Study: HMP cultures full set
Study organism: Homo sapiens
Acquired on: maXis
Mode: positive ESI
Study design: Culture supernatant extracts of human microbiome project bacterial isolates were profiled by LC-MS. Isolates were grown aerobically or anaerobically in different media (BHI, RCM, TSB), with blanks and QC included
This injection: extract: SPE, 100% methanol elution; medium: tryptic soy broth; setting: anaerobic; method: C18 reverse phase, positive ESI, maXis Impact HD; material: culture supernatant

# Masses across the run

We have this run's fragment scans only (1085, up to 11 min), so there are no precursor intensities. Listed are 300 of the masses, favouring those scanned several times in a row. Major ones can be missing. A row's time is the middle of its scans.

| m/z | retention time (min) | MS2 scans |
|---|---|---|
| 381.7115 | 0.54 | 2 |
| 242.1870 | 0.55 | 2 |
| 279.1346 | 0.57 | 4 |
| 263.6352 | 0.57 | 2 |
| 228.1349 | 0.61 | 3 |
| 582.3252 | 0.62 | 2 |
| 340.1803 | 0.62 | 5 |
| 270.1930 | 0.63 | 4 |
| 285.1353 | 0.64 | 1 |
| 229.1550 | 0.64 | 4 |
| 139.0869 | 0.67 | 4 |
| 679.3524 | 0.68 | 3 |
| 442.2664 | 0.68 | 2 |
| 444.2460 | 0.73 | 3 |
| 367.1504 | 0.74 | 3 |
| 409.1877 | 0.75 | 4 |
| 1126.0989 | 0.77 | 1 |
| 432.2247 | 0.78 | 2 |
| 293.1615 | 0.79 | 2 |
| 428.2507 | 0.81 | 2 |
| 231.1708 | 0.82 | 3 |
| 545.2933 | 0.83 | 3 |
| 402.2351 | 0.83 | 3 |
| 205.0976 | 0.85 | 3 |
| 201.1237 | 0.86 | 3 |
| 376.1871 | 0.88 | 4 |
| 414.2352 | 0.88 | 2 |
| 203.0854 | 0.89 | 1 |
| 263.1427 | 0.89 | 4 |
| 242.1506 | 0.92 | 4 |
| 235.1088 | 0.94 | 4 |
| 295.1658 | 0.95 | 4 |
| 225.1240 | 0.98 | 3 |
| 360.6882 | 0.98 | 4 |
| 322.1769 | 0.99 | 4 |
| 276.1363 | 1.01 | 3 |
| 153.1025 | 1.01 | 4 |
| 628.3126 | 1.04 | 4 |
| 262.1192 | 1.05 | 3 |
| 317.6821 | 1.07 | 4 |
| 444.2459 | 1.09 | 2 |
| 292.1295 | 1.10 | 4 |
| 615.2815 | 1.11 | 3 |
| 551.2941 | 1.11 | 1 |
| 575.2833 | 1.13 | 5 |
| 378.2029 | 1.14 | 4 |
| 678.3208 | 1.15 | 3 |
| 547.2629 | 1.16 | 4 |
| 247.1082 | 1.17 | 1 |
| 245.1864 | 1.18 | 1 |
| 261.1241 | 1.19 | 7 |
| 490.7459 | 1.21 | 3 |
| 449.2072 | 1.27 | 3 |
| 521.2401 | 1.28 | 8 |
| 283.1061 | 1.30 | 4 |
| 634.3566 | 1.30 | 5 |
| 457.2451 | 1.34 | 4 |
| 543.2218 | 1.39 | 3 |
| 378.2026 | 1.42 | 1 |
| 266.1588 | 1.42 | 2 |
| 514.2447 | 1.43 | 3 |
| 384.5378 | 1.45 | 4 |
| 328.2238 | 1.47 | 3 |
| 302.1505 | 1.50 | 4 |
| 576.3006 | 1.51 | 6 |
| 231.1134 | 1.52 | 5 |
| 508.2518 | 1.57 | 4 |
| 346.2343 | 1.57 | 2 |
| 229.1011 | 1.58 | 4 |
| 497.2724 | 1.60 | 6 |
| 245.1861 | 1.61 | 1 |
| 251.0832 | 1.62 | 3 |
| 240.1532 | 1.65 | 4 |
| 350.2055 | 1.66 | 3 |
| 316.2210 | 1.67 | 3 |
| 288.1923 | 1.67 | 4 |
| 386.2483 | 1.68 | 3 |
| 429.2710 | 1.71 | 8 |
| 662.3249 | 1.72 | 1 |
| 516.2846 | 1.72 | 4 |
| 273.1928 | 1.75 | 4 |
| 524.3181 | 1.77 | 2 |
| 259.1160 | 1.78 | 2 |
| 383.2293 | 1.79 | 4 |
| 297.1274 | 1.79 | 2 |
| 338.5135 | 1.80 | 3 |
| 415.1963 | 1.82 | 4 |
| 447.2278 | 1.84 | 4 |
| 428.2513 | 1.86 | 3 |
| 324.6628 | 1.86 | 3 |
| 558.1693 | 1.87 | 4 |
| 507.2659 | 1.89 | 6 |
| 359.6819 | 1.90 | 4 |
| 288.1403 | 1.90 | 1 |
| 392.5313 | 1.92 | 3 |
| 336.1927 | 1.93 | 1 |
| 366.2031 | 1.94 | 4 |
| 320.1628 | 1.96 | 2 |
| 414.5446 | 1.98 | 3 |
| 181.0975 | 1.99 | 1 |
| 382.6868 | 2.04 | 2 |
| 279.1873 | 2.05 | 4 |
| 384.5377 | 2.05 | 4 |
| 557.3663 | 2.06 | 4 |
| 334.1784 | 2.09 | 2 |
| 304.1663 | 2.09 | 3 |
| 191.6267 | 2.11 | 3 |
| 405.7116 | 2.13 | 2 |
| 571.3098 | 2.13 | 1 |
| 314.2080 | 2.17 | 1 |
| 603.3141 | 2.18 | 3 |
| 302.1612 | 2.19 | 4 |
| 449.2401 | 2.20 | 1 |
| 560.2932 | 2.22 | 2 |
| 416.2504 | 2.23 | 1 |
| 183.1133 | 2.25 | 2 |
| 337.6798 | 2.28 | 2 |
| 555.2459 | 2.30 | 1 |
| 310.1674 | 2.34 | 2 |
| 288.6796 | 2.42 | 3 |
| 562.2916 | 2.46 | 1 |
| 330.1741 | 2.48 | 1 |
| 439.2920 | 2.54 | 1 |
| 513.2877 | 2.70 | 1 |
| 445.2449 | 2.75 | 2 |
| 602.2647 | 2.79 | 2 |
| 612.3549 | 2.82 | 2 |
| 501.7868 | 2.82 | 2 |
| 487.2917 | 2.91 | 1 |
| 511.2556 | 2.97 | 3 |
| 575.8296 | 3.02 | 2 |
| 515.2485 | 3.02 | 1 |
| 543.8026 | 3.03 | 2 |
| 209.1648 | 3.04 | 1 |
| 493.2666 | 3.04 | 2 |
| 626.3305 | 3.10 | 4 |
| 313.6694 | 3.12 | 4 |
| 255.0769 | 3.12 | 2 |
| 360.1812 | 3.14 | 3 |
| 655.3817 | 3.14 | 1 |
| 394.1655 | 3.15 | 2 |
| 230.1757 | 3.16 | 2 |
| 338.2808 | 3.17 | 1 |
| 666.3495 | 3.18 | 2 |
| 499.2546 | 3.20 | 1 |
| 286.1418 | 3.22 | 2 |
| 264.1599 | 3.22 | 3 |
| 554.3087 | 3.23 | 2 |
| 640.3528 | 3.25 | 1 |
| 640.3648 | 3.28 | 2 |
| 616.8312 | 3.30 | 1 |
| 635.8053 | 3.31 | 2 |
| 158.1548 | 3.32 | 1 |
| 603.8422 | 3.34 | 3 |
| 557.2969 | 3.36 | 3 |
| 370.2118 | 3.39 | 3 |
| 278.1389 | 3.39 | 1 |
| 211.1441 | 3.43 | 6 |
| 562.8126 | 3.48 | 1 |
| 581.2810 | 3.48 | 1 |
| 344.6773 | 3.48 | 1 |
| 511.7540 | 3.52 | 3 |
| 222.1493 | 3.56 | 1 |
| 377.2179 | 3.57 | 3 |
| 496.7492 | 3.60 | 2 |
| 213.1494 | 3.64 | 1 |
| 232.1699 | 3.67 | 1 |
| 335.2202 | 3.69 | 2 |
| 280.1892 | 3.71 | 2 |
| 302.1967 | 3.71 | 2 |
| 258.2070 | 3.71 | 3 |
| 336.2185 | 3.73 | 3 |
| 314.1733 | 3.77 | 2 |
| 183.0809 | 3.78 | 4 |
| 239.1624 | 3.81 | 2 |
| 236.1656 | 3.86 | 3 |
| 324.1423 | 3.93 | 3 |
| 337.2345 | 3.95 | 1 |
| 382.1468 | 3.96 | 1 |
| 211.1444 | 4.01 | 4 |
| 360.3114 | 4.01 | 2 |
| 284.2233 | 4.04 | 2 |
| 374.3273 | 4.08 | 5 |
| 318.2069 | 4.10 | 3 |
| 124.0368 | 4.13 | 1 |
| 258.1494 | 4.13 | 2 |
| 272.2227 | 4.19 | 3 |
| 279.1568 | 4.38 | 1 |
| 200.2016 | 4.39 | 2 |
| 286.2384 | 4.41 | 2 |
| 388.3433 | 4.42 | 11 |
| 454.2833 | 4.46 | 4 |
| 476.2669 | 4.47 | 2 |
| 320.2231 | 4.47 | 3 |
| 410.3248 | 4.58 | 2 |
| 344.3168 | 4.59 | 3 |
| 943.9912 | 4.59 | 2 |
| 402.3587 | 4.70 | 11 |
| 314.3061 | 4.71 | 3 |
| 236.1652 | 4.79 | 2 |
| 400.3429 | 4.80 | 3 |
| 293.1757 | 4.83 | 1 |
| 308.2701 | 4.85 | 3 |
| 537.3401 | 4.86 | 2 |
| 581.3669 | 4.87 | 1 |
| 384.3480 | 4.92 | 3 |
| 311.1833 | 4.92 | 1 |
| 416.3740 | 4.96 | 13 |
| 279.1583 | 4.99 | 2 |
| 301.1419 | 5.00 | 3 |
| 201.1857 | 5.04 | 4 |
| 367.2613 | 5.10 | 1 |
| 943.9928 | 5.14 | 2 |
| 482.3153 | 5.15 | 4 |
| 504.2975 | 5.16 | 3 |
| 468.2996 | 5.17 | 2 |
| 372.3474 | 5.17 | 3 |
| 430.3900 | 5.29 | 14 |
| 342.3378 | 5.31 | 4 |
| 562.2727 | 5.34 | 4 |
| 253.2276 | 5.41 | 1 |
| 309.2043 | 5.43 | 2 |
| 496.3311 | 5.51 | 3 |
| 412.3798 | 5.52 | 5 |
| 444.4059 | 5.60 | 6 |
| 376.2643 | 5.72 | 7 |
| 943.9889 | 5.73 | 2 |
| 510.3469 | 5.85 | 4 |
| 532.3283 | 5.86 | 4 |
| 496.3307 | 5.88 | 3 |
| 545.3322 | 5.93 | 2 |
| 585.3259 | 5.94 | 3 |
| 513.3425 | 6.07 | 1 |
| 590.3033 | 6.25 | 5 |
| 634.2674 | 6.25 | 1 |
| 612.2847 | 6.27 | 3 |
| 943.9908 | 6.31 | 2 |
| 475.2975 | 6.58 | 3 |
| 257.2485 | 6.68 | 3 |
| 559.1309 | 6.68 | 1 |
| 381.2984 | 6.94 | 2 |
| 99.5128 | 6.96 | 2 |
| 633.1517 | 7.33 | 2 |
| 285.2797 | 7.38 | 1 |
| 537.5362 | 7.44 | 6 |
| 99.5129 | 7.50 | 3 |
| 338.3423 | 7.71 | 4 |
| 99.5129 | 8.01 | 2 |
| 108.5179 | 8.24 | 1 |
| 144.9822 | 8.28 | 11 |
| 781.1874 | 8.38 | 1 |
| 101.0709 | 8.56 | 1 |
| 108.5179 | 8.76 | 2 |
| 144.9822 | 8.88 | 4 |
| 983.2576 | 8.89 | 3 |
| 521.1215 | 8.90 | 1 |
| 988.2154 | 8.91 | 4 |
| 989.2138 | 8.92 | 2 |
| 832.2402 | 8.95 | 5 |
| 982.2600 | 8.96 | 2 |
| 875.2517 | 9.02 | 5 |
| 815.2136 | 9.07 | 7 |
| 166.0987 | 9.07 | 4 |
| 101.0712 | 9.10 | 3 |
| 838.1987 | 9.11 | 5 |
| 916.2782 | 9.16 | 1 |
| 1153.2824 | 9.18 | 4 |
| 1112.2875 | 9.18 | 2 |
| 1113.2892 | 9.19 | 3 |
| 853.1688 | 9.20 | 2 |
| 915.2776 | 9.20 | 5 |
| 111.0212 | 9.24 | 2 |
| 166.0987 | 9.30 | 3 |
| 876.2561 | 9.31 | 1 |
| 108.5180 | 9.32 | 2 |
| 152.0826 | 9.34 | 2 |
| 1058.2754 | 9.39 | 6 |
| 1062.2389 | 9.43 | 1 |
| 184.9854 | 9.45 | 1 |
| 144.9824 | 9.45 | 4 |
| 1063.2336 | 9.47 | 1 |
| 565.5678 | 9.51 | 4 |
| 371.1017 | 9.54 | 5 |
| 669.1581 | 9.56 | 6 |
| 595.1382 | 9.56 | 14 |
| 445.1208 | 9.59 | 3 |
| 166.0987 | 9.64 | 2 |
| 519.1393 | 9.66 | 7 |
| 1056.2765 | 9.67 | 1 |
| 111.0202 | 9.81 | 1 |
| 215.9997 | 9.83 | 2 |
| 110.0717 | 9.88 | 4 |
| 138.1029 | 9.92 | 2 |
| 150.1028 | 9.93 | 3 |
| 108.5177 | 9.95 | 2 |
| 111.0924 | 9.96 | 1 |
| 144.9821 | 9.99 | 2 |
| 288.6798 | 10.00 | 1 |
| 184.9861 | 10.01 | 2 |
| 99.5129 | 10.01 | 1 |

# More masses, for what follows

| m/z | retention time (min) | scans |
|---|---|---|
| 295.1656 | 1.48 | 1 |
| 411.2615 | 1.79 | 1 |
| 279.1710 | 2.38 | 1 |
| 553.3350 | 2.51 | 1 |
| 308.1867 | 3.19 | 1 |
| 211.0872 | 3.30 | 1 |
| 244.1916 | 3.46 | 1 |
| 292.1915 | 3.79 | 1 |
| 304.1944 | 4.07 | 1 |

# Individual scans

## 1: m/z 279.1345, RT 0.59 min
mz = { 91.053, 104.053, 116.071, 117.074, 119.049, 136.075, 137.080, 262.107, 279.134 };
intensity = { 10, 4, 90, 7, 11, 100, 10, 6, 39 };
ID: Neutral formula C14H18N2O4 ([M+H]+); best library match tyrosyl-proline, SMILES c1(O)ccc(CC(N)C(=O)N2CCCC2C(=O)O)cc1.
Peak assignments:
- 279.134 = C14H19N2O4+ (precursor)
- 262.107 = C14H16NO4+ (loss of NH3)
- 136.075 = C8H10NO+ tyrosine immonium
- 119.049 = C8H7O+
- 116.071 = C5H10NO2+ (piece *N1CCCC1C(=O)O)
- 91.053 = C7H7+ benzyl/tropylium

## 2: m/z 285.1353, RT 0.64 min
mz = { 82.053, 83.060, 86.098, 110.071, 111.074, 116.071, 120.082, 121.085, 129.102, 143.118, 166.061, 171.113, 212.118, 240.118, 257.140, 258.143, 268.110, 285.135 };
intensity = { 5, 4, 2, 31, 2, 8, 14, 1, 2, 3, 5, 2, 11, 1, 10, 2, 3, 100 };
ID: [M+H]+ of C15H16N4O2; a weak lead is CYCLO(-HIS-PHE), O=C1NC(Cc2cnc[nH]2)C(=O)NC1Cc1ccccc1 or something close to it. Confidence 0.69.
Peak assignments:
- 285.135 = C15H17N4O2+ (precursor)
- 268.110 = C15H14N3O2+ (loss of NH3)
- 257.140 = C14H17N4O+ (loss of CO)
- 212.118 = C13H14N3+ (loss of C2H3NO2)
- 166.061 = C7H8N3O2+
- 120.082 = C8H10N+
- 116.071 = C5H10NO2+
- 110.071 = C5H8N3+
- 83.060 = C4H7N2+

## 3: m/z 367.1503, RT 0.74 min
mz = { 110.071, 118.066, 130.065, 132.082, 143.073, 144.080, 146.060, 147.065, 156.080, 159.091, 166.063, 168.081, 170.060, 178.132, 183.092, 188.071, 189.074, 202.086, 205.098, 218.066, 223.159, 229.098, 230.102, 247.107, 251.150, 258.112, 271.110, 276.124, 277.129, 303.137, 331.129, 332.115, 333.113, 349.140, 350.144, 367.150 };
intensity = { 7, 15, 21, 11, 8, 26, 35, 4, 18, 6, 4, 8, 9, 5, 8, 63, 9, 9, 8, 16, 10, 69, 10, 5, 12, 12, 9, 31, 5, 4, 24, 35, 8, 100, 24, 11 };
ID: Likely 1-beta-D-Glucopyranosyl-L-tryptophan, NC(Cc1cn(C2OC(CO)C(O)C(O)C2O)c2ccccc12)C(=O)O or a close isomer (C17H22N2O7, [M+H]+). Confidence 0.83.
Peak assignments:
- 367.150 = C17H23N2O7+ (precursor)
- 349.140 = C17H21N2O6+ (loss of H2O)
- 332.115 = C17H18NO6+ (loss of H2O + NH3)
- 331.129 = C17H19N2O5+ (loss of 2 H2O)
- 276.124 = C15H18NO4+ (loss of C2H5NO3)
- 258.112 = C15H16NO3+
- 247.107 = C13H15N2O3+
- 229.098 = C13H13N2O2+
- 218.066 = C8H12NO6+
- 205.098 = C11H13N2O2+
- 202.086 = C12H12NO2+
- 188.071 = C11H10NO2+
- 183.092 = C12H11N2+
- 170.060 = C11H8NO+
- 168.081 = C12H10N+
- 159.091 = C10H11N2+
- 156.080 = C11H10N+
- 146.060 = C9H8NO+
- 144.080 = C10H10N+
- 132.082 = C9H10N+
- 130.065 = C9H8N+
- 118.066 = C8H8N+

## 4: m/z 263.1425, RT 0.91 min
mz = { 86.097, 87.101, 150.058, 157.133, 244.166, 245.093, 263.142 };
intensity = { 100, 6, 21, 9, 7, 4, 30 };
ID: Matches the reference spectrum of H-Ile-Met-OH. Formula C11H22N2O3S, ion [M+H]+, structure CCC(C)C(N)C(=O)NC(CCSC)C(=O)O. A positional isomer or stereoisomer could give the same spectrum.
Peak assignments:
- 263.142 = C11H23N2O3S+ (precursor)
- 150.058 = C5H12NO2S+
- 86.097 = C5H12N+

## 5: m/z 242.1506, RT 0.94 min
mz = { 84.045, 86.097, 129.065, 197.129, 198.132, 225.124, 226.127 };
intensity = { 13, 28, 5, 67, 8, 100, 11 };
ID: [M+H]+ of C11H19N3O3; a weak lead is CC(C)CC1NC(=O)C(CCC(N)=O)NC1=O or something close to it. Confidence 0.63.
Peak assignments:
- 225.124 = C11H17N2O3+ (loss of NH3)
- 197.129 = C10H17N2O2+ (loss of CH3NO)
- 129.065 = C5H9N2O2+
- 86.097 = C5H12N+
- 84.045 = C4H6NO+

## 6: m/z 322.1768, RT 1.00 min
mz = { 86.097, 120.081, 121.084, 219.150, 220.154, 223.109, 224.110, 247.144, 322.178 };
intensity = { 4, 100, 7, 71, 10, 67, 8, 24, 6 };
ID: Likely Val-Phe-Gly, CC(C)C(N)C(=O)NC(Cc1ccccc1)C(=O)NCC(=O)O or a close isomer (C16H23N3O4, [M+H]+). Confidence 0.79.
Peak assignments:
- 322.178 = C16H24N3O4+ (precursor)
- 247.144 = C14H19N2O2+ (loss of C2H5NO2)
- 223.109 = C11H15N2O3+ (loss of C5H9NO)
- 219.150 = C13H19N2O+
- 120.081 = C8H10N+
- 86.097 = C5H12N+

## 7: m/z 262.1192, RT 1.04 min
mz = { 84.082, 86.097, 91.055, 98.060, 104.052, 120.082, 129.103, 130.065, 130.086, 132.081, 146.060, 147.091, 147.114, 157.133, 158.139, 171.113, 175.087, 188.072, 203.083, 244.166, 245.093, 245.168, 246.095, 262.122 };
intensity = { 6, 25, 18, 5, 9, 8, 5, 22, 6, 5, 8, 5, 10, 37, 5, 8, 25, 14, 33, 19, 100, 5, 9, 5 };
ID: [M+H]+ of C13H15N3O3; a weak lead is Glycyl-tryptophan, NCC(=O)NC(Cc1c[nH]c2ccccc12)C(=O)O or something close to it. Confidence 0.50.
Peak assignments:
- 262.122 = C13H16N3O3+ (precursor)
- 245.093 = C13H13N2O3+ (loss of NH3)
- 203.083 = C11H11N2O2+ (loss of C2H5NO)
- 175.087 = C10H11N2O+ (loss of C3H5NO2)
- 146.060 = C9H8NO+
- 132.081 = C9H10N+
- 130.086 = C6H12NO2+
- 130.065 = C9H8N+
- 98.060 = C5H8NO+
- 91.055 = C7H7+
- 86.097 = C5H12N+
Candidates for C13H15N3O3 [M+H]+, with the chance of each:
- Glycyl-tryptophan, NCC(=O)NC(Cc1c[nH]c2ccccc12)C(=O)O: 0.25
- Trp-gly, NC(Cc1c[nH]c2ccccc12)C(=O)NCC(=O)O: 0.06
- not listed: 0.69

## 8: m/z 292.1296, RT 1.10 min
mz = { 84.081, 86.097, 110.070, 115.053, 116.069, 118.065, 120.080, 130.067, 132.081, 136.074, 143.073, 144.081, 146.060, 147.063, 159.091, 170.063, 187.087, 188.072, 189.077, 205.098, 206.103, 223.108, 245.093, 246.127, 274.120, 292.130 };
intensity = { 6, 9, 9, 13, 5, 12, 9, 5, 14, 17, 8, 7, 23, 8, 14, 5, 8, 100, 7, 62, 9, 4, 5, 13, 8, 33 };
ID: Likely NC(CO)C(=O)NC(Cc1c[nH]c2ccccc12)C(=O)O or a close isomer (C14H17N3O4, [M+H]+). Confidence 0.73.
Peak assignments:
- 292.130 = C14H18N3O4+ (precursor)
- 274.120 = C14H16N3O3+ (loss of H2O)
- 245.093 = C13H13N2O3+ (loss of CH5NO)
- 223.108 = C11H15N2O3+ (loss of C3H3NO)
- 205.098 = C11H13N2O2+ (loss of C3H5NO2)
- 188.072 = C11H10NO2+
- 187.087 = C11H11N2O+
- 159.091 = C10H11N2+
- 146.060 = C9H8NO+
- 144.081 = C10H10N+
- 132.081 = C9H10N+
- 118.065 = C8H8N+
- 86.097 = C5H12N+
- 84.081 = C5H10N+

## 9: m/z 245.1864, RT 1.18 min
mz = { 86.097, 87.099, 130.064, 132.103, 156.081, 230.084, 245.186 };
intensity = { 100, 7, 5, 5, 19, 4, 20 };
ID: Likely Leucylleucine, CC(C)CC(N)C(=O)NC(CC(C)C)C(=O)O or a close isomer (C12H24N2O3, [M+H]+). Confidence 0.75.
Peak assignments:
- 245.186 = C12H25N2O3+ (precursor)
- 132.103 = C6H14NO2+
- 86.097 = C5H12N+

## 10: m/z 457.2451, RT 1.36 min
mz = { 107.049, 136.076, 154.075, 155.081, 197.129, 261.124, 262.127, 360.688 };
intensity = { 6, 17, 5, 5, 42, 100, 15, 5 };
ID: [M+H]+ of C24H32N4O5; a weak lead is Mabetailiamide, CC(C)C1NC(=O)C2CCCN2C(=O)C(Cc2ccc(O)cc2)NC(=O)C2CCCN2C1=O or something close to it. Confidence 0.60.
Peak assignments:
- 261.124 = C14H17N2O3+
- 197.129 = C10H17N2O2+
- 155.081 = C7H11N2O2+
- 136.076 = C8H10NO+
- 107.049 = C7H7O+

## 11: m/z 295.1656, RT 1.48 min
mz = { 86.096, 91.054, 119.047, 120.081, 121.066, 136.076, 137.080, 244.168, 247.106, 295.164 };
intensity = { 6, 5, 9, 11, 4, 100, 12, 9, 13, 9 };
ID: Likely H-Tyr-Leu-OH, CC(C)CC(NC(=O)C(N)Cc1ccc(O)cc1)C(=O)O or a close isomer (C15H22N2O4, [M+H]+). Confidence 0.82. Likely class: Carboxylic acids and derivatives.
Peak assignments:
- 295.164 = C15H23N2O4+ (precursor)
- 136.076 = C8H10NO+
- 121.066 = C8H9O+
- 120.081 = C8H10N+
- 91.054 = C7H7+
- 86.096 = C5H12N+

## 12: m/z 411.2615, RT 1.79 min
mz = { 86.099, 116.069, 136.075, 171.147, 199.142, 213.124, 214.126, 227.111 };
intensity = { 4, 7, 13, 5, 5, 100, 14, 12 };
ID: [M+H]+ of C20H34N4O5; a weak lead is CC(C)C(N)C(=O)NC(C(=O)N1CCCC1C(=O)N1CCCC1C(=O)O)C(C)C or something close to it. Confidence 0.60.
Peak assignments:
- 213.124 = C10H17N2O3+
- 136.075 = C8H10NO+

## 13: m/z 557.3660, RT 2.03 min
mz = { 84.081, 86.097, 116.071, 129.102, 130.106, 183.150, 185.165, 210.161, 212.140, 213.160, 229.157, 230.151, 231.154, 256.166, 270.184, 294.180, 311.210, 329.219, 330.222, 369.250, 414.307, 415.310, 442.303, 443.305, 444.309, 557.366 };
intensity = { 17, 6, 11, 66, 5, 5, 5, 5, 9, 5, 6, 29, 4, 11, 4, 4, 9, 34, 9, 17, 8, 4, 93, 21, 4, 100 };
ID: [M+H]+ of C26H48N6O7; a weak lead is CCC(C)C(NC(=O)C(NC(=O)C(CCCCN)NC(=O)C(N)C(C)O)C(C)C)C(=O)N1CCCC1C(=O)O or something close to it. Confidence 0.52.
Peak assignments:
- 557.366 = C26H49N6O7+ (precursor)
- 442.303 = C21H40N5O5+
- 414.307 = C20H40N5O4+
- 369.250 = C18H33N4O4+
- 329.219 = C15H29N4O4+
- 294.180 = C15H24N3O3+
- 256.166 = C12H22N3O3+
- 230.151 = C10H20N3O3+
- 229.157 = C11H21N2O3+
- 213.160 = C11H21N2O2+
- 212.140 = C10H18N3O2+
- 185.165 = C10H21N2O+
- 183.150 = C10H19N2O+
- 129.102 = C6H13N2O+
- 116.071 = C5H10NO2+
- 86.097 = C5H12N+
- 84.081 = C5H10N+
Candidates for C26H48N6O7 [M+H]+, with the chance of each:
- CCC(C)C(NC(=O)C(NC(=O)C(CCCCN)NC(=O)C(N)C(C)O)C(C)C)C(=O)N1CCCC1C(=O)O: 0.16
- not listed: 0.84

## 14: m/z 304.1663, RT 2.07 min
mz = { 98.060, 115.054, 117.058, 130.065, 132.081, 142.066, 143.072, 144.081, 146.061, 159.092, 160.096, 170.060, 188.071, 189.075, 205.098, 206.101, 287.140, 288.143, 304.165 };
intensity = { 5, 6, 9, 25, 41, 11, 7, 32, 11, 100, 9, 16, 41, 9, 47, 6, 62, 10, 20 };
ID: [M+H]+ of C16H21N3O3; a weak lead is tryptophylvaline, CC(C)C(NC(=O)C(N)Cc1c[nH]c2ccccc12)C(=O)O or something close to it. Confidence 0.57.
Peak assignments:
- 304.165 = C16H22N3O3+ (precursor)
- 287.140 = C16H19N2O3+ (loss of NH3)
- 205.098 = C11H13N2O2+ (loss of C5H9NO)
- 188.071 = C11H10NO2+
- 170.060 = C11H8NO+
- 159.092 = C10H11N2+
- 146.061 = C9H8NO+
- 144.081 = C10H10N+
- 143.072 = C7H11O3+
- 142.066 = C10H8N+
- 132.081 = C9H10N+
- 130.065 = C9H8N+
- 115.054 = C9H7+
- 98.060 = C5H8NO+

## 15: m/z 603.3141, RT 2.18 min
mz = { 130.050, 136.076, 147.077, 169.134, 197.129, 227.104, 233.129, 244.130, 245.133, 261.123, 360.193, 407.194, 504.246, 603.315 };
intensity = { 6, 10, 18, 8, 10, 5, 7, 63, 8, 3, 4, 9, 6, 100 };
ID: Likely CC(C)C(N)C(=O)N1CCCC1C(=O)NC(Cc1ccc(O)cc1)C(=O)N1CCCC1C(=O)NC(CCC(N)=O)C(=O)O or a close isomer (C29H42N6O8, [M+H]+). Confidence 0.78.
Peak assignments:
- 603.315 = C29H43N6O8+ (precursor)
- 504.246 = C24H34N5O7+ (loss of C5H9NO)
- 407.194 = C19H27N4O6+
- 360.193 = C19H26N3O4+
- 261.123 = C14H17N2O3+
- 244.130 = C10H18N3O4+
- 233.129 = C13H17N2O2+
- 197.129 = C10H17N2O2+
- 169.134 = C9H17N2O+
- 147.077 = C5H11N2O3+
- 136.076 = C8H10NO+
- 130.050 = C5H8NO3+

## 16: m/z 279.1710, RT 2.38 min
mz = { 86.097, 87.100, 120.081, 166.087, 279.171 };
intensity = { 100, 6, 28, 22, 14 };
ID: [M+H]+ of C15H22N2O3; a weak lead is H-Leu-Phe-OH, CC(C)CC(N)C(=O)NC(Cc1ccccc1)C(=O)O or something close to it. Confidence 0.53.
Peak assignments:
- 279.171 = C15H23N2O3+ (precursor)
- 166.087 = C9H12NO2+
- 120.081 = C8H10N+
- 86.097 = C5H12N+

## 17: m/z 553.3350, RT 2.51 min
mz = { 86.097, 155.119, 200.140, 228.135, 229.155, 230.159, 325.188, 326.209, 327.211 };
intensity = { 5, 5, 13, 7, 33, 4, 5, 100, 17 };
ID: [M+H]+ of C26H44N6O7; a weak lead is CCC(C)C(NC(=O)C(N)CC(N)=O)C(=O)N1CCCC1C(=O)N1CCCC1C(=O)NC(CC(C)C)C(=O)O or something close to it. Confidence 0.52.
Peak assignments:
- 326.209 = C16H28N3O4+
- 325.188 = C15H25N4O4+
- 229.155 = C11H21N2O3+
- 228.135 = C10H18N3O3+
- 200.140 = C9H18N3O2+
- 155.119 = C8H15N2O+
- 86.097 = C5H12N+

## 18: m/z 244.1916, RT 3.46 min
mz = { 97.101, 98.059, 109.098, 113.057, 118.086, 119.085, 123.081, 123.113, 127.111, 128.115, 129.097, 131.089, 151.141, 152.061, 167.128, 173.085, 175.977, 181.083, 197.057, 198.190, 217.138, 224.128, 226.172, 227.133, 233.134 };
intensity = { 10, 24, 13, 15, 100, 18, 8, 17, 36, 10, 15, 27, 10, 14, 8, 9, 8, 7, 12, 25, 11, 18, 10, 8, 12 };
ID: [M+H]+ of C13H25NO3; a weak lead is Val-C8:0, CCCCCCCC(=O)NC(C(=O)O)C(C)C or something close to it.

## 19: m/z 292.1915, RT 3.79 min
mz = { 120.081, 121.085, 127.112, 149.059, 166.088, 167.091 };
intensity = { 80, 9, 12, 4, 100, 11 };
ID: [M+H]+ of Phe-C8:0 (C17H25NO3); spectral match. CCCCCCCC(=O)NC(Cc1ccccc1)C(=O)O.
Peak assignments:
- 166.088 = C9H12NO2+ (piece *NC(Cc1ccccc1)C(=O)O)
- 149.059 = C9H9O2+ (piece *C(Cc1ccccc1)C(=O)O)
- 127.112 = C8H15O+ (piece *C(=O)CCCCCCC)
- 120.081 = C8H10N+ phenylalanine immonium

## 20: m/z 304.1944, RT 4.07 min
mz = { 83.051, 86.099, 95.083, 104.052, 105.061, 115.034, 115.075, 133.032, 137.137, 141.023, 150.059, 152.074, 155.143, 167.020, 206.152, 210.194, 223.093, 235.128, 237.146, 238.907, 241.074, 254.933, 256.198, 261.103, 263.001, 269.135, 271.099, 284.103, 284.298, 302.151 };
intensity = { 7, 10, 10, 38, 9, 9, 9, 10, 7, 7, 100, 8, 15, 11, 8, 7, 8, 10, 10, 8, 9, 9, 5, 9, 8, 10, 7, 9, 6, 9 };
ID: [M+H]+ of C15H29NO3S; a weak lead is 2-(decanoylamino)-4-methylsulfanylbutanoic acid, CCCCCCCCCC(=O)NC(CCSC)C(=O)O or something close to it. Confidence 0.65.
Peak assignments:
- 155.143 = C10H19O+
- 152.074 = C5H14NO2S+
- 150.059 = C5H12NO2S+
- 133.032 = C5H9O2S+
- 115.075 = C6H11O2+
- 104.052 = C4H10NS+
Candidates for C15H29NO3S [M+H]+, with the chance of each:
- 2-(decanoylamino)-4-methylsulfanylbutanoic acid, CCCCCCCCCC(=O)NC(CCSC)C(=O)O: 0.22
- not listed: 0.78

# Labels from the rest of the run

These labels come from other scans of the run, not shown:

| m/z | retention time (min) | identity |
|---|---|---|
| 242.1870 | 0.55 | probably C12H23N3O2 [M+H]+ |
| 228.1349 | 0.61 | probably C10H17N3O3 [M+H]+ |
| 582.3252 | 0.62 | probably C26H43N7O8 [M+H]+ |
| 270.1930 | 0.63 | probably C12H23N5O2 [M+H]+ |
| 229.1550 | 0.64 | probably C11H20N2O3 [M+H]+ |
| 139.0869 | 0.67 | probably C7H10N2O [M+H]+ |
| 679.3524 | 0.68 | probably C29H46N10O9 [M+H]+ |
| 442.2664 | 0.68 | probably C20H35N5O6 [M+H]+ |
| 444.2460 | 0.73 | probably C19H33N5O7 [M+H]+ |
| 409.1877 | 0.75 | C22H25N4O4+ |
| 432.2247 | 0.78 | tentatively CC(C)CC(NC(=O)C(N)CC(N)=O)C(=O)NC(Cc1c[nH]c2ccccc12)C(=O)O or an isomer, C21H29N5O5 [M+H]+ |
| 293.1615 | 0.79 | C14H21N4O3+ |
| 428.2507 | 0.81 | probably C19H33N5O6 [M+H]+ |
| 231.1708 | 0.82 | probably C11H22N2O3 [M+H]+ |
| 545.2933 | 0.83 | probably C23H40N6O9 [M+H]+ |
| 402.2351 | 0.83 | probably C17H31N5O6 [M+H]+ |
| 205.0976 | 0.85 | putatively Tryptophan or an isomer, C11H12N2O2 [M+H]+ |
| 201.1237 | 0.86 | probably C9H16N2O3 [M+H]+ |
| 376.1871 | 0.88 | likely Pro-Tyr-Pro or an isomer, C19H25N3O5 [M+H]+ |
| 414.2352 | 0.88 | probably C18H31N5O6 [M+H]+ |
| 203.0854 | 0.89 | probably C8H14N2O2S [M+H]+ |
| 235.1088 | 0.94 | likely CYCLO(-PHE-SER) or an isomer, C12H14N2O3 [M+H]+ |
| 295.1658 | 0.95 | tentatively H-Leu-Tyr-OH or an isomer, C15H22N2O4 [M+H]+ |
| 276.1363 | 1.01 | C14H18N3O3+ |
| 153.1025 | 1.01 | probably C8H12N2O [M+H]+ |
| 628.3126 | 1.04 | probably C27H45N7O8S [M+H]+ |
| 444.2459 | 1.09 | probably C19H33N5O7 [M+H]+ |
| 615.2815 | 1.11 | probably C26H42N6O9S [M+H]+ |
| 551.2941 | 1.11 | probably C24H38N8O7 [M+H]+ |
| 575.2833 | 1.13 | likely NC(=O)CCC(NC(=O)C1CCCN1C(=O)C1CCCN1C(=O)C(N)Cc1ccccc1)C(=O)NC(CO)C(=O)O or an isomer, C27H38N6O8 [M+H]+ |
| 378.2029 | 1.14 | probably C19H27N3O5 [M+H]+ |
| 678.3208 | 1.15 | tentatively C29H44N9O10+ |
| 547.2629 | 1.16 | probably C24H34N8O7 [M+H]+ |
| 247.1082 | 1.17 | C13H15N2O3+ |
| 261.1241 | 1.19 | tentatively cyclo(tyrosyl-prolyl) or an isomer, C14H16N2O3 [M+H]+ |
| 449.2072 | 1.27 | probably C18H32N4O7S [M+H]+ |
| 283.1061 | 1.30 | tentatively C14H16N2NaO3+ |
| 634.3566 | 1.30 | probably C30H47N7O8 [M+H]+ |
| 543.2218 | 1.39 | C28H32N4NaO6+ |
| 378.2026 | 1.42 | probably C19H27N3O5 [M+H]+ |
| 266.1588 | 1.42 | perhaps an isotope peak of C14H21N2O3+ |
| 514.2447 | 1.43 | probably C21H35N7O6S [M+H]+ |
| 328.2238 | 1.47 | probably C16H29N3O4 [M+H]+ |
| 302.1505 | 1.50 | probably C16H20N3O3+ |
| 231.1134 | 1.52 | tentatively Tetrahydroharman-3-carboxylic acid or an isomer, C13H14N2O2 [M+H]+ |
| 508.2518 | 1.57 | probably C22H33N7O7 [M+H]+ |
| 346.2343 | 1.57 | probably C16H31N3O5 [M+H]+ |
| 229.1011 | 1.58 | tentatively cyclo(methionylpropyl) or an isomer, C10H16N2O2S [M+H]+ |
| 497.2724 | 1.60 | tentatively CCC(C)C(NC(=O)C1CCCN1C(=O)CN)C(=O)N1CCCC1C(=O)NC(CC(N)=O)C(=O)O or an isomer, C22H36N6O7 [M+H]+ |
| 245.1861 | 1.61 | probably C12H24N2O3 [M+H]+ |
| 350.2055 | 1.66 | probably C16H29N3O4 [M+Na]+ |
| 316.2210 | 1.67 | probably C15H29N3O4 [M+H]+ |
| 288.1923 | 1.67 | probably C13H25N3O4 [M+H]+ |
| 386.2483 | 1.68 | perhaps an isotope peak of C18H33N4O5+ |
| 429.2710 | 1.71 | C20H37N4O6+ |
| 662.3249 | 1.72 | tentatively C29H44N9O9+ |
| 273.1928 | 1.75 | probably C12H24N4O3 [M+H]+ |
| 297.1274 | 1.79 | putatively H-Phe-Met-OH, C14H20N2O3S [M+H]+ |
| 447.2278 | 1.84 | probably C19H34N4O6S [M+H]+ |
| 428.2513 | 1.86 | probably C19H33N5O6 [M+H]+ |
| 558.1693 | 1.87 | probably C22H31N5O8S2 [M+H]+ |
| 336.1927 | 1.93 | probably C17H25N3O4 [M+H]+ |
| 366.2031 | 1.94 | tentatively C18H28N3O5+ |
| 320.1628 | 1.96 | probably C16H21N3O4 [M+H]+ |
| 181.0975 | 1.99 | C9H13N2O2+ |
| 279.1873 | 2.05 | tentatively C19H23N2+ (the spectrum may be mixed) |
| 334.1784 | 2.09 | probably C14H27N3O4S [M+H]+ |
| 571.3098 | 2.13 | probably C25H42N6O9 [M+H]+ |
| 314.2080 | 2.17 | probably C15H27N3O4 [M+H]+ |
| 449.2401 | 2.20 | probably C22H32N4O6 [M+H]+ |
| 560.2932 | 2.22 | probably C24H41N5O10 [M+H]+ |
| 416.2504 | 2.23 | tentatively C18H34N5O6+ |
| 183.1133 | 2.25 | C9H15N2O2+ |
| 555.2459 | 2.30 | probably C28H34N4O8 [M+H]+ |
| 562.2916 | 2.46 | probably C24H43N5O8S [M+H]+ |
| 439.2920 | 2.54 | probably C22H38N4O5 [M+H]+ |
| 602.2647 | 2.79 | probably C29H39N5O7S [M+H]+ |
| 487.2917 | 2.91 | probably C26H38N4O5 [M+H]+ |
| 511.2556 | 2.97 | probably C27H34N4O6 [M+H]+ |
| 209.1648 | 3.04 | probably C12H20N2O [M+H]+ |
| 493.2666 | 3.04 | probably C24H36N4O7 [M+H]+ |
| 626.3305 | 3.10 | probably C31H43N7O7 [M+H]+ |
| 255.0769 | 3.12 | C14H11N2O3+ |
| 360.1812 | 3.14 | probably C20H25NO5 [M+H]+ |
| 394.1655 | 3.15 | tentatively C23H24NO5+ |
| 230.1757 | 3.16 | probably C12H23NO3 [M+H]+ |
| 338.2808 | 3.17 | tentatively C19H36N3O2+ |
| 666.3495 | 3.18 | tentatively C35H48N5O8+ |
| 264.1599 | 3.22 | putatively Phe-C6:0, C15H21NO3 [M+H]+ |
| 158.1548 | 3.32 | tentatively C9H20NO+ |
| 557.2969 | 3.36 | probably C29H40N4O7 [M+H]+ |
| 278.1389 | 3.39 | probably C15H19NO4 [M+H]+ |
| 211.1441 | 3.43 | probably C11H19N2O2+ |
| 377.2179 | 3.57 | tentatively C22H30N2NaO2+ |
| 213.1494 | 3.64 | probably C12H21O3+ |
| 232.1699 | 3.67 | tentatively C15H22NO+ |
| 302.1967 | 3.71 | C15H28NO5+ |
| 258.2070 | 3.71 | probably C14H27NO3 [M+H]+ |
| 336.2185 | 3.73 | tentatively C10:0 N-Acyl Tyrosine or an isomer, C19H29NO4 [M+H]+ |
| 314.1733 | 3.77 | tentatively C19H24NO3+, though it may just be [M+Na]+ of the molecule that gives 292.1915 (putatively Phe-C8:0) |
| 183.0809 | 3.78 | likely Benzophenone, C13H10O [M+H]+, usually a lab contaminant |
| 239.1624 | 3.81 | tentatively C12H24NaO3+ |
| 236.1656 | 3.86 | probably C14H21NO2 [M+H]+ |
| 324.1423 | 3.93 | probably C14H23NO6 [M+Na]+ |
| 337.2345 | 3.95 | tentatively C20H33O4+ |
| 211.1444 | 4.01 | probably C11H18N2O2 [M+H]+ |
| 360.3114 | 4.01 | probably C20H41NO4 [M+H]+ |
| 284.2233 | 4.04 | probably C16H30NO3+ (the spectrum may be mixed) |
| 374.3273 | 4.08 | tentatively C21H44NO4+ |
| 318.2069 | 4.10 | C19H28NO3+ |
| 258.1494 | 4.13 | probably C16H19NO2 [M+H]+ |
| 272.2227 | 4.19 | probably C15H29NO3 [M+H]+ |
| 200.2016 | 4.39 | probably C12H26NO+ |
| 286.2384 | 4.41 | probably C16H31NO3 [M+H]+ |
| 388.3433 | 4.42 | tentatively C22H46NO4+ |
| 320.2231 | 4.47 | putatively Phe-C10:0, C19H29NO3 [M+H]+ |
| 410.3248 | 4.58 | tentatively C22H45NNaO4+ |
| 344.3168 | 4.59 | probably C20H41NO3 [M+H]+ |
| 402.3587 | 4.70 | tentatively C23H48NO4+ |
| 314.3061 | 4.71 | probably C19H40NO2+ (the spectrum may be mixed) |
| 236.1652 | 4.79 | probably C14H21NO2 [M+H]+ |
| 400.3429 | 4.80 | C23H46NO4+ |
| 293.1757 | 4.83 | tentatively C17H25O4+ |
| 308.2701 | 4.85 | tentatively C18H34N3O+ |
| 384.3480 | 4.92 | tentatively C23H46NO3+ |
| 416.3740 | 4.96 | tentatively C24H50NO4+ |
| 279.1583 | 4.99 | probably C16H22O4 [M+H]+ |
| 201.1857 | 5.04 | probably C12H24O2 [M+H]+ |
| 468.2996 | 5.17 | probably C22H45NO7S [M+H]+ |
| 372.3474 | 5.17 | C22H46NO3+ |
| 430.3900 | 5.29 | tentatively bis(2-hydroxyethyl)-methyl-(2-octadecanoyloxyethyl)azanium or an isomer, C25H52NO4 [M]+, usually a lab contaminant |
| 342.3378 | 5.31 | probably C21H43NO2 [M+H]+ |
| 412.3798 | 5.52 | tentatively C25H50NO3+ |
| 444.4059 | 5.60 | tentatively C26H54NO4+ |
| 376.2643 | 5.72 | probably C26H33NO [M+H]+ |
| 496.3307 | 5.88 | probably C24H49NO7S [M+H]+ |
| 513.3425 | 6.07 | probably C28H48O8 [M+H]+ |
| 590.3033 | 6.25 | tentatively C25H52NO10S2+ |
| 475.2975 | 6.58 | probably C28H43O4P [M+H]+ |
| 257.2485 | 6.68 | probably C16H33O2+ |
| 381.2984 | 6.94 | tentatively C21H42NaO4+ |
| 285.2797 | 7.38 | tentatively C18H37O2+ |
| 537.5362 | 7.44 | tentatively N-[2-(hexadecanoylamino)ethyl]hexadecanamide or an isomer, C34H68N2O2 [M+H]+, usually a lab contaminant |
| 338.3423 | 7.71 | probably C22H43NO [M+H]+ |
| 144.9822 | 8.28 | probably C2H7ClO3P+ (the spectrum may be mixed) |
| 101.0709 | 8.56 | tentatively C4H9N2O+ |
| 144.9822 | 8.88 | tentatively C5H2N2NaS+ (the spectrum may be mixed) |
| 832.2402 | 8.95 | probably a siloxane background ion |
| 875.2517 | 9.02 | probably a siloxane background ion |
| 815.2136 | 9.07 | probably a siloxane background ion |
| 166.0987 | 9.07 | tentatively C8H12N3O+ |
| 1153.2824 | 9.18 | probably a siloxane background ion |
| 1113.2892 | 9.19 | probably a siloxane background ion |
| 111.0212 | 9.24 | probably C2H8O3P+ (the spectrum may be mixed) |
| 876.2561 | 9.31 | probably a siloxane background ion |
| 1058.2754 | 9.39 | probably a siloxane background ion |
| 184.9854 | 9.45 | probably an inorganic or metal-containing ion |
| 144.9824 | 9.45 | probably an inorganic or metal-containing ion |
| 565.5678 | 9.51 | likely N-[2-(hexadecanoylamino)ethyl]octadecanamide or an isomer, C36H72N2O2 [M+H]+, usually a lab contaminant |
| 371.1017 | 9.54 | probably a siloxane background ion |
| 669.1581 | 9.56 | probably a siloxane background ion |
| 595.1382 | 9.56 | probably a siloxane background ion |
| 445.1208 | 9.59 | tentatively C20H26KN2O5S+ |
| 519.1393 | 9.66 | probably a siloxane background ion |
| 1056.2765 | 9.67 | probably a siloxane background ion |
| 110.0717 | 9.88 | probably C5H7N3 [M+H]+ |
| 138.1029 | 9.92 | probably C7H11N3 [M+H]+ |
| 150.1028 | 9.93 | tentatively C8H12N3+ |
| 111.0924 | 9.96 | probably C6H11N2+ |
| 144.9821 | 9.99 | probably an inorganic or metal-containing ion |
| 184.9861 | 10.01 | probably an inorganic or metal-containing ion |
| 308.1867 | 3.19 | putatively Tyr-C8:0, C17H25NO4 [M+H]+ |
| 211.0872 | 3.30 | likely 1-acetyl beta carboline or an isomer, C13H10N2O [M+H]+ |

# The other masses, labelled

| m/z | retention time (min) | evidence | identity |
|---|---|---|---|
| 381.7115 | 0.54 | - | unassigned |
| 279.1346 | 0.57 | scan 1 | putatively tyrosyl-proline, C14H18N2O4 [M+H]+ |
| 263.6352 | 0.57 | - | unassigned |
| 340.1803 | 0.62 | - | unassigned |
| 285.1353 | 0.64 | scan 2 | tentatively CYCLO(-HIS-PHE) or an isomer, C15H16N4O2 [M+H]+ |
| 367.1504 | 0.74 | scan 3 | likely 1-beta-D-Glucopyranosyl-L-tryptophan or an isomer, C17H22N2O7 [M+H]+ |
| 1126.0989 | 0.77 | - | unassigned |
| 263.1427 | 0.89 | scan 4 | putatively H-Ile-Met-OH or an isomer, C11H22N2O3S [M+H]+ |
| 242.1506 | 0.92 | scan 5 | tentatively CC(C)CC1NC(=O)C(CCC(N)=O)NC1=O or an isomer, C11H19N3O3 [M+H]+ |
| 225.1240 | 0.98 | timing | probably [M+H-NH3]+ of the molecule that gives 242.1506 (tentatively CC(C)CC1NC(=O)C(CCC(N)=O)NC1=O or an isomer) |
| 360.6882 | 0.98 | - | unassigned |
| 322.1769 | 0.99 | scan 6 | likely Val-Phe-Gly or an isomer, C16H23N3O4 [M+H]+ |
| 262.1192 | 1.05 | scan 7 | tentatively Glycyl-tryptophan or an isomer, C13H15N3O3 [M+H]+ |
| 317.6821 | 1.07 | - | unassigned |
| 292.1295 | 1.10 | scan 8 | likely NC(CO)C(=O)NC(Cc1c[nH]c2ccccc12)C(=O)O or an isomer, C14H17N3O4 [M+H]+ |
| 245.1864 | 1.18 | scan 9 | likely Leucylleucine or an isomer, C12H24N2O3 [M+H]+ |
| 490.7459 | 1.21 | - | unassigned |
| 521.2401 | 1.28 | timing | probably [2M+H]+ of the molecule that gives 261.1241 (tentatively cyclo(tyrosyl-prolyl) or an isomer) |
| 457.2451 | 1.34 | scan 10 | tentatively Mabetailiamide or an isomer, C24H32N4O5 [M+H]+ |
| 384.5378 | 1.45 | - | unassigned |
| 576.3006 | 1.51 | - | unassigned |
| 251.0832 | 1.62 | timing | probably [M+Na]+ of the molecule that gives 229.1011 (tentatively cyclo(methionylpropyl) or an isomer) |
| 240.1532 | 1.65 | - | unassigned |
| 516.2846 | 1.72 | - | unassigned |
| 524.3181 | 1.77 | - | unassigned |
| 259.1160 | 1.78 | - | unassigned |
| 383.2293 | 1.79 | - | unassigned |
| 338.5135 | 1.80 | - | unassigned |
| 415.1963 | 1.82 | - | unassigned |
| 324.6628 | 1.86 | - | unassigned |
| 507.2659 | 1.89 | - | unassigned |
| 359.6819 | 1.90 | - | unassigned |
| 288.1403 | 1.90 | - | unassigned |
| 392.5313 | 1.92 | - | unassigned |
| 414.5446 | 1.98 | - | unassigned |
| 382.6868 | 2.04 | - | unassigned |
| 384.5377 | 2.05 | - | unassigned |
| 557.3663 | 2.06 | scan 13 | tentatively CCC(C)C(NC(=O)C(NC(=O)C(CCCCN)NC(=O)C(N)C(C)O)C(C)C)C(=O)N1CCCC1C(=O)O or an isomer, C26H48N6O7 [M+H]+ |
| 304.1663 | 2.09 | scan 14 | tentatively tryptophylvaline or an isomer, C16H21N3O3 [M+H]+ |
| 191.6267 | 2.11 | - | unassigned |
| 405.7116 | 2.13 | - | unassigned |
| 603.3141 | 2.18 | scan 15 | likely CC(C)C(N)C(=O)N1CCCC1C(=O)NC(Cc1ccc(O)cc1)C(=O)N1CCCC1C(=O)NC(CCC(N)=O)C(=O)O or an isomer, C29H42N6O8 [M+H]+ |
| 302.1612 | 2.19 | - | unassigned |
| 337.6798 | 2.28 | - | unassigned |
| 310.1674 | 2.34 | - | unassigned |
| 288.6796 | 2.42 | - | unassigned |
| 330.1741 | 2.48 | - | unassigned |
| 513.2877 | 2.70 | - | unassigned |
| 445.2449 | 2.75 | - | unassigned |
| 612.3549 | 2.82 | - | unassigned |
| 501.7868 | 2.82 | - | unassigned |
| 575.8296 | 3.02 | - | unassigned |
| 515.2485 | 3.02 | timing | probably [M+Na]+ of the molecule that gives 493.2666 (C24H36N4O7) |
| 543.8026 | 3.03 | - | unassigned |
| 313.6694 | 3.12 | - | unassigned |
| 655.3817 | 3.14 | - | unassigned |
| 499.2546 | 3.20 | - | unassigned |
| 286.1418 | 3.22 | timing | probably [M+Na]+ of the molecule that gives 264.1599 (putatively Phe-C6:0) |
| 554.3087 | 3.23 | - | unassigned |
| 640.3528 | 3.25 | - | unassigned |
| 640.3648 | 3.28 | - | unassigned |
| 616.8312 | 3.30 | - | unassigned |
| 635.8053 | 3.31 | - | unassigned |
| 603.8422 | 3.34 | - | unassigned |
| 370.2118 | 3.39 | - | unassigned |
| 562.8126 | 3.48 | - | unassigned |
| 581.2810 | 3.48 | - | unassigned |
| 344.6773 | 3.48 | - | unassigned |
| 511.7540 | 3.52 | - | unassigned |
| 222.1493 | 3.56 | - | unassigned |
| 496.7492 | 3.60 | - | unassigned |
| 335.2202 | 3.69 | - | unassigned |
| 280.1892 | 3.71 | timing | probably [M+Na]+ of the molecule that gives 258.2070 (C14H27NO3) |
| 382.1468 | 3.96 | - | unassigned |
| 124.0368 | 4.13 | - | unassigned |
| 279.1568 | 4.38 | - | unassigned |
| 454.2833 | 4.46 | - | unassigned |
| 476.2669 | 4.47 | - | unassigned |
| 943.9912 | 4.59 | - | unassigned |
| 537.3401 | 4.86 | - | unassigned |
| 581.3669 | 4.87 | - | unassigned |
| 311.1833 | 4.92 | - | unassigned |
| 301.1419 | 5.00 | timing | probably [M+Na]+ of the molecule that gives 279.1583 (C16H22O4) |
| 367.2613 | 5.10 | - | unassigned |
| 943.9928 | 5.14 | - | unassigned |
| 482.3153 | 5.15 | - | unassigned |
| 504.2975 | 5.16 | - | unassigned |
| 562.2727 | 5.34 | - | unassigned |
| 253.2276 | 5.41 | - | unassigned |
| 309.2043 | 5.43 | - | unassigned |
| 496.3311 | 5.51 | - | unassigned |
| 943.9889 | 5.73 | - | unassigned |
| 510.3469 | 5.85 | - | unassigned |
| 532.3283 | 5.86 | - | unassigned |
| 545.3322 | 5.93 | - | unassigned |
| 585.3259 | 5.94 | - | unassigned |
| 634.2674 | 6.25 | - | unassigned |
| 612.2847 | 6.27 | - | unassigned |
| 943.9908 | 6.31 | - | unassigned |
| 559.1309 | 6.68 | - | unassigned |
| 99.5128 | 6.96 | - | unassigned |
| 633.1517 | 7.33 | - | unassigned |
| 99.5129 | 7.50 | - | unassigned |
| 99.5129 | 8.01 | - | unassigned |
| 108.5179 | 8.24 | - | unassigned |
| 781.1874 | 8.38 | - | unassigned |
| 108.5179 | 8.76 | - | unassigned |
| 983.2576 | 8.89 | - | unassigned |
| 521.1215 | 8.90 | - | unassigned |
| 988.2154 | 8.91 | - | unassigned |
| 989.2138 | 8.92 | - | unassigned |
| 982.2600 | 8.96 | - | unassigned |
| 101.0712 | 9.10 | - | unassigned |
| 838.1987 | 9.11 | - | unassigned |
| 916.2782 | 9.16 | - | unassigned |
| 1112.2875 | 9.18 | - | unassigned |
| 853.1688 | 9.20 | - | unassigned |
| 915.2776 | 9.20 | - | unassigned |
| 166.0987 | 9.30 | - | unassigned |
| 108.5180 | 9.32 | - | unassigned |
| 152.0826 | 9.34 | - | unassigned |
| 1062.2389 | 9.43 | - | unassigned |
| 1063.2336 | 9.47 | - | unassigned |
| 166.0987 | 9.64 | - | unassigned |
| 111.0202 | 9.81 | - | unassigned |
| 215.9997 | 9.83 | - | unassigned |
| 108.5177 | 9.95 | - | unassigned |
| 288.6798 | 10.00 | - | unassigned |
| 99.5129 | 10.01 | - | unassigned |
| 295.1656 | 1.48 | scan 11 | likely H-Tyr-Leu-OH or an isomer, C15H22N2O4 [M+H]+ |
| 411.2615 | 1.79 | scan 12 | tentatively CC(C)C(N)C(=O)NC(C(=O)N1CCCC1C(=O)N1CCCC1C(=O)O)C(C)C or an isomer, C20H34N4O5 [M+H]+ |
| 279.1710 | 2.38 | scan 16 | tentatively H-Leu-Phe-OH or an isomer, C15H22N2O3 [M+H]+ |
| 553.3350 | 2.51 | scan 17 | tentatively CCC(C)C(NC(=O)C(N)CC(N)=O)C(=O)N1CCCC1C(=O)N1CCCC1C(=O)NC(CC(C)C)C(=O)O or an isomer, C26H44N6O7 [M+H]+ |
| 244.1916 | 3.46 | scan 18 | tentatively Val-C8:0 or an isomer, C13H25NO3 [M+H]+ |
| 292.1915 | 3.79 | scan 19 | putatively Phe-C8:0, C17H25NO3 [M+H]+ |
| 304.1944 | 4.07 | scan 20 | tentatively 2-(decanoylamino)-4-methylsulfanylbutanoic acid or an isomer, C15H29NO3S [M+H]+ |

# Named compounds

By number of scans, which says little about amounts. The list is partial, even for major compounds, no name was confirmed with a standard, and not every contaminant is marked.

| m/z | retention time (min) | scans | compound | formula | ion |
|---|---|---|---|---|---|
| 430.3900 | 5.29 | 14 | tentatively bis(2-hydroxyethyl)-methyl-(2-octadecanoyloxyethyl)azanium or an isomer, usually a lab contaminant | C25H52NO4 | [M]+ |
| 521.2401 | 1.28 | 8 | tentatively cyclo(tyrosyl-prolyl) or an isomer | C14H16N2O3 | probably [2M+H]+ |
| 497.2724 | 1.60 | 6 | tentatively CCC(C)C(NC(=O)C1CCCN1C(=O)CN)C(=O)N1CCCC1C(=O)NC(CC(N)=O)C(=O)O or an isomer | C22H36N6O7 | [M+H]+ |
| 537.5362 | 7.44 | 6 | tentatively N-[2-(hexadecanoylamino)ethyl]hexadecanamide or an isomer, usually a lab contaminant | C34H68N2O2 | [M+H]+ |
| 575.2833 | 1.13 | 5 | likely NC(=O)CCC(NC(=O)C1CCCN1C(=O)C1CCCN1C(=O)C(N)Cc1ccccc1)C(=O)NC(CO)C(=O)O or an isomer | C27H38N6O8 | [M+H]+ |
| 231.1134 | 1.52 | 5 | tentatively Tetrahydroharman-3-carboxylic acid or an isomer | C13H14N2O2 | [M+H]+ |
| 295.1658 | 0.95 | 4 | tentatively H-Leu-Tyr-OH or an isomer | C15H22N2O4 | [M+H]+ |
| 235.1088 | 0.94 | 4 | likely CYCLO(-PHE-SER) or an isomer | C12H14N2O3 | [M+H]+ |
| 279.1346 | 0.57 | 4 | putatively tyrosyl-proline | C14H18N2O4 | [M+H]+ |
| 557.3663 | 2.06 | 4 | tentatively CCC(C)C(NC(=O)C(NC(=O)C(CCCCN)NC(=O)C(N)C(C)O)C(C)C)C(=O)N1CCCC1C(=O)O or an isomer | C26H48N6O7 | [M+H]+ |
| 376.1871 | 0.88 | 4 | likely Pro-Tyr-Pro or an isomer | C19H25N3O5 | [M+H]+ |
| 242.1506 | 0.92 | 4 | tentatively CC(C)CC1NC(=O)C(CCC(N)=O)NC1=O or an isomer | C11H19N3O3 | [M+H]+ |
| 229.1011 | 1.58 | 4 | tentatively cyclo(methionylpropyl) or an isomer | C10H16N2O2S | [M+H]+ |
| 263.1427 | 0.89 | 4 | putatively H-Ile-Met-OH or an isomer | C11H22N2O3S | [M+H]+ |
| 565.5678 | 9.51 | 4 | likely N-[2-(hexadecanoylamino)ethyl]octadecanamide or an isomer, usually a lab contaminant | C36H72N2O2 | [M+H]+ |
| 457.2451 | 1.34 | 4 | tentatively Mabetailiamide or an isomer | C24H32N4O5 | [M+H]+ |
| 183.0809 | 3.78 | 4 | likely Benzophenone, usually a lab contaminant | C13H10O | [M+H]+ |
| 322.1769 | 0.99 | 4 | likely Val-Phe-Gly or an isomer | C16H23N3O4 | [M+H]+ |
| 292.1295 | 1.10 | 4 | likely NC(CO)C(=O)NC(Cc1c[nH]c2ccccc12)C(=O)O or an isomer | C14H17N3O4 | [M+H]+ |
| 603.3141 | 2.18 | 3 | likely CC(C)C(N)C(=O)N1CCCC1C(=O)NC(Cc1ccc(O)cc1)C(=O)N1CCCC1C(=O)NC(CCC(N)=O)C(=O)O or an isomer | C29H42N6O8 | [M+H]+ |
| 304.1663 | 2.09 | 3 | tentatively tryptophylvaline or an isomer | C16H21N3O3 | [M+H]+ |
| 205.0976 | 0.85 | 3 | putatively Tryptophan or an isomer | C11H12N2O2 | [M+H]+ |
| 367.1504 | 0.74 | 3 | likely 1-beta-D-Glucopyranosyl-L-tryptophan or an isomer | C17H22N2O7 | [M+H]+ |
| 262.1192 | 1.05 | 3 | tentatively Glycyl-tryptophan or an isomer | C13H15N3O3 | [M+H]+ |
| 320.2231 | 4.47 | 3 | putatively Phe-C10:0 | C19H29NO3 | [M+H]+ |
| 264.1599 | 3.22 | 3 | putatively Phe-C6:0 | C15H21NO3 | [M+H]+ |
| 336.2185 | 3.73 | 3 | tentatively C10:0 N-Acyl Tyrosine or an isomer | C19H29NO4 | [M+H]+ |
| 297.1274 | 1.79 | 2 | putatively H-Phe-Met-OH | C14H20N2O3S | [M+H]+ |
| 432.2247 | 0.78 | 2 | tentatively CC(C)CC(NC(=O)C(N)CC(N)=O)C(=O)NC(Cc1c[nH]c2ccccc12)C(=O)O or an isomer | C21H29N5O5 | [M+H]+ |
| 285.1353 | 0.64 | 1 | tentatively CYCLO(-HIS-PHE) or an isomer | C15H16N4O2 | [M+H]+ |
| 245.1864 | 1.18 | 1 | likely Leucylleucine or an isomer | C12H24N2O3 | [M+H]+ |
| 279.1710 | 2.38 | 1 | tentatively H-Leu-Phe-OH or an isomer | C15H22N2O3 | [M+H]+ |
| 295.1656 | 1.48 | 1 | likely H-Tyr-Leu-OH or an isomer | C15H22N2O4 | [M+H]+ |
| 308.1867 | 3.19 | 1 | putatively Tyr-C8:0 | C17H25NO4 | [M+H]+ |
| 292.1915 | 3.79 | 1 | putatively Phe-C8:0 | C17H25NO3 | [M+H]+ |
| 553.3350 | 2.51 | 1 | tentatively CCC(C)C(NC(=O)C(N)CC(N)=O)C(=O)N1CCCC1C(=O)N1CCCC1C(=O)NC(CC(C)C)C(=O)O or an isomer | C26H44N6O7 | [M+H]+ |
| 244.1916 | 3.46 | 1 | tentatively Val-C8:0 or an isomer | C13H25NO3 | [M+H]+ |
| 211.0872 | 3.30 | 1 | likely 1-acetyl beta carboline or an isomer | C13H10N2O | [M+H]+ |
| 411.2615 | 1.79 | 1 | tentatively CC(C)C(N)C(=O)NC(C(=O)N1CCCC1C(=O)N1CCCC1C(=O)O)C(C)C or an isomer | C20H34N4O5 | [M+H]+ |
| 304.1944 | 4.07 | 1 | tentatively 2-(decanoylamino)-4-methylsulfanylbutanoic acid or an isomer | C15H29NO3S | [M+H]+ |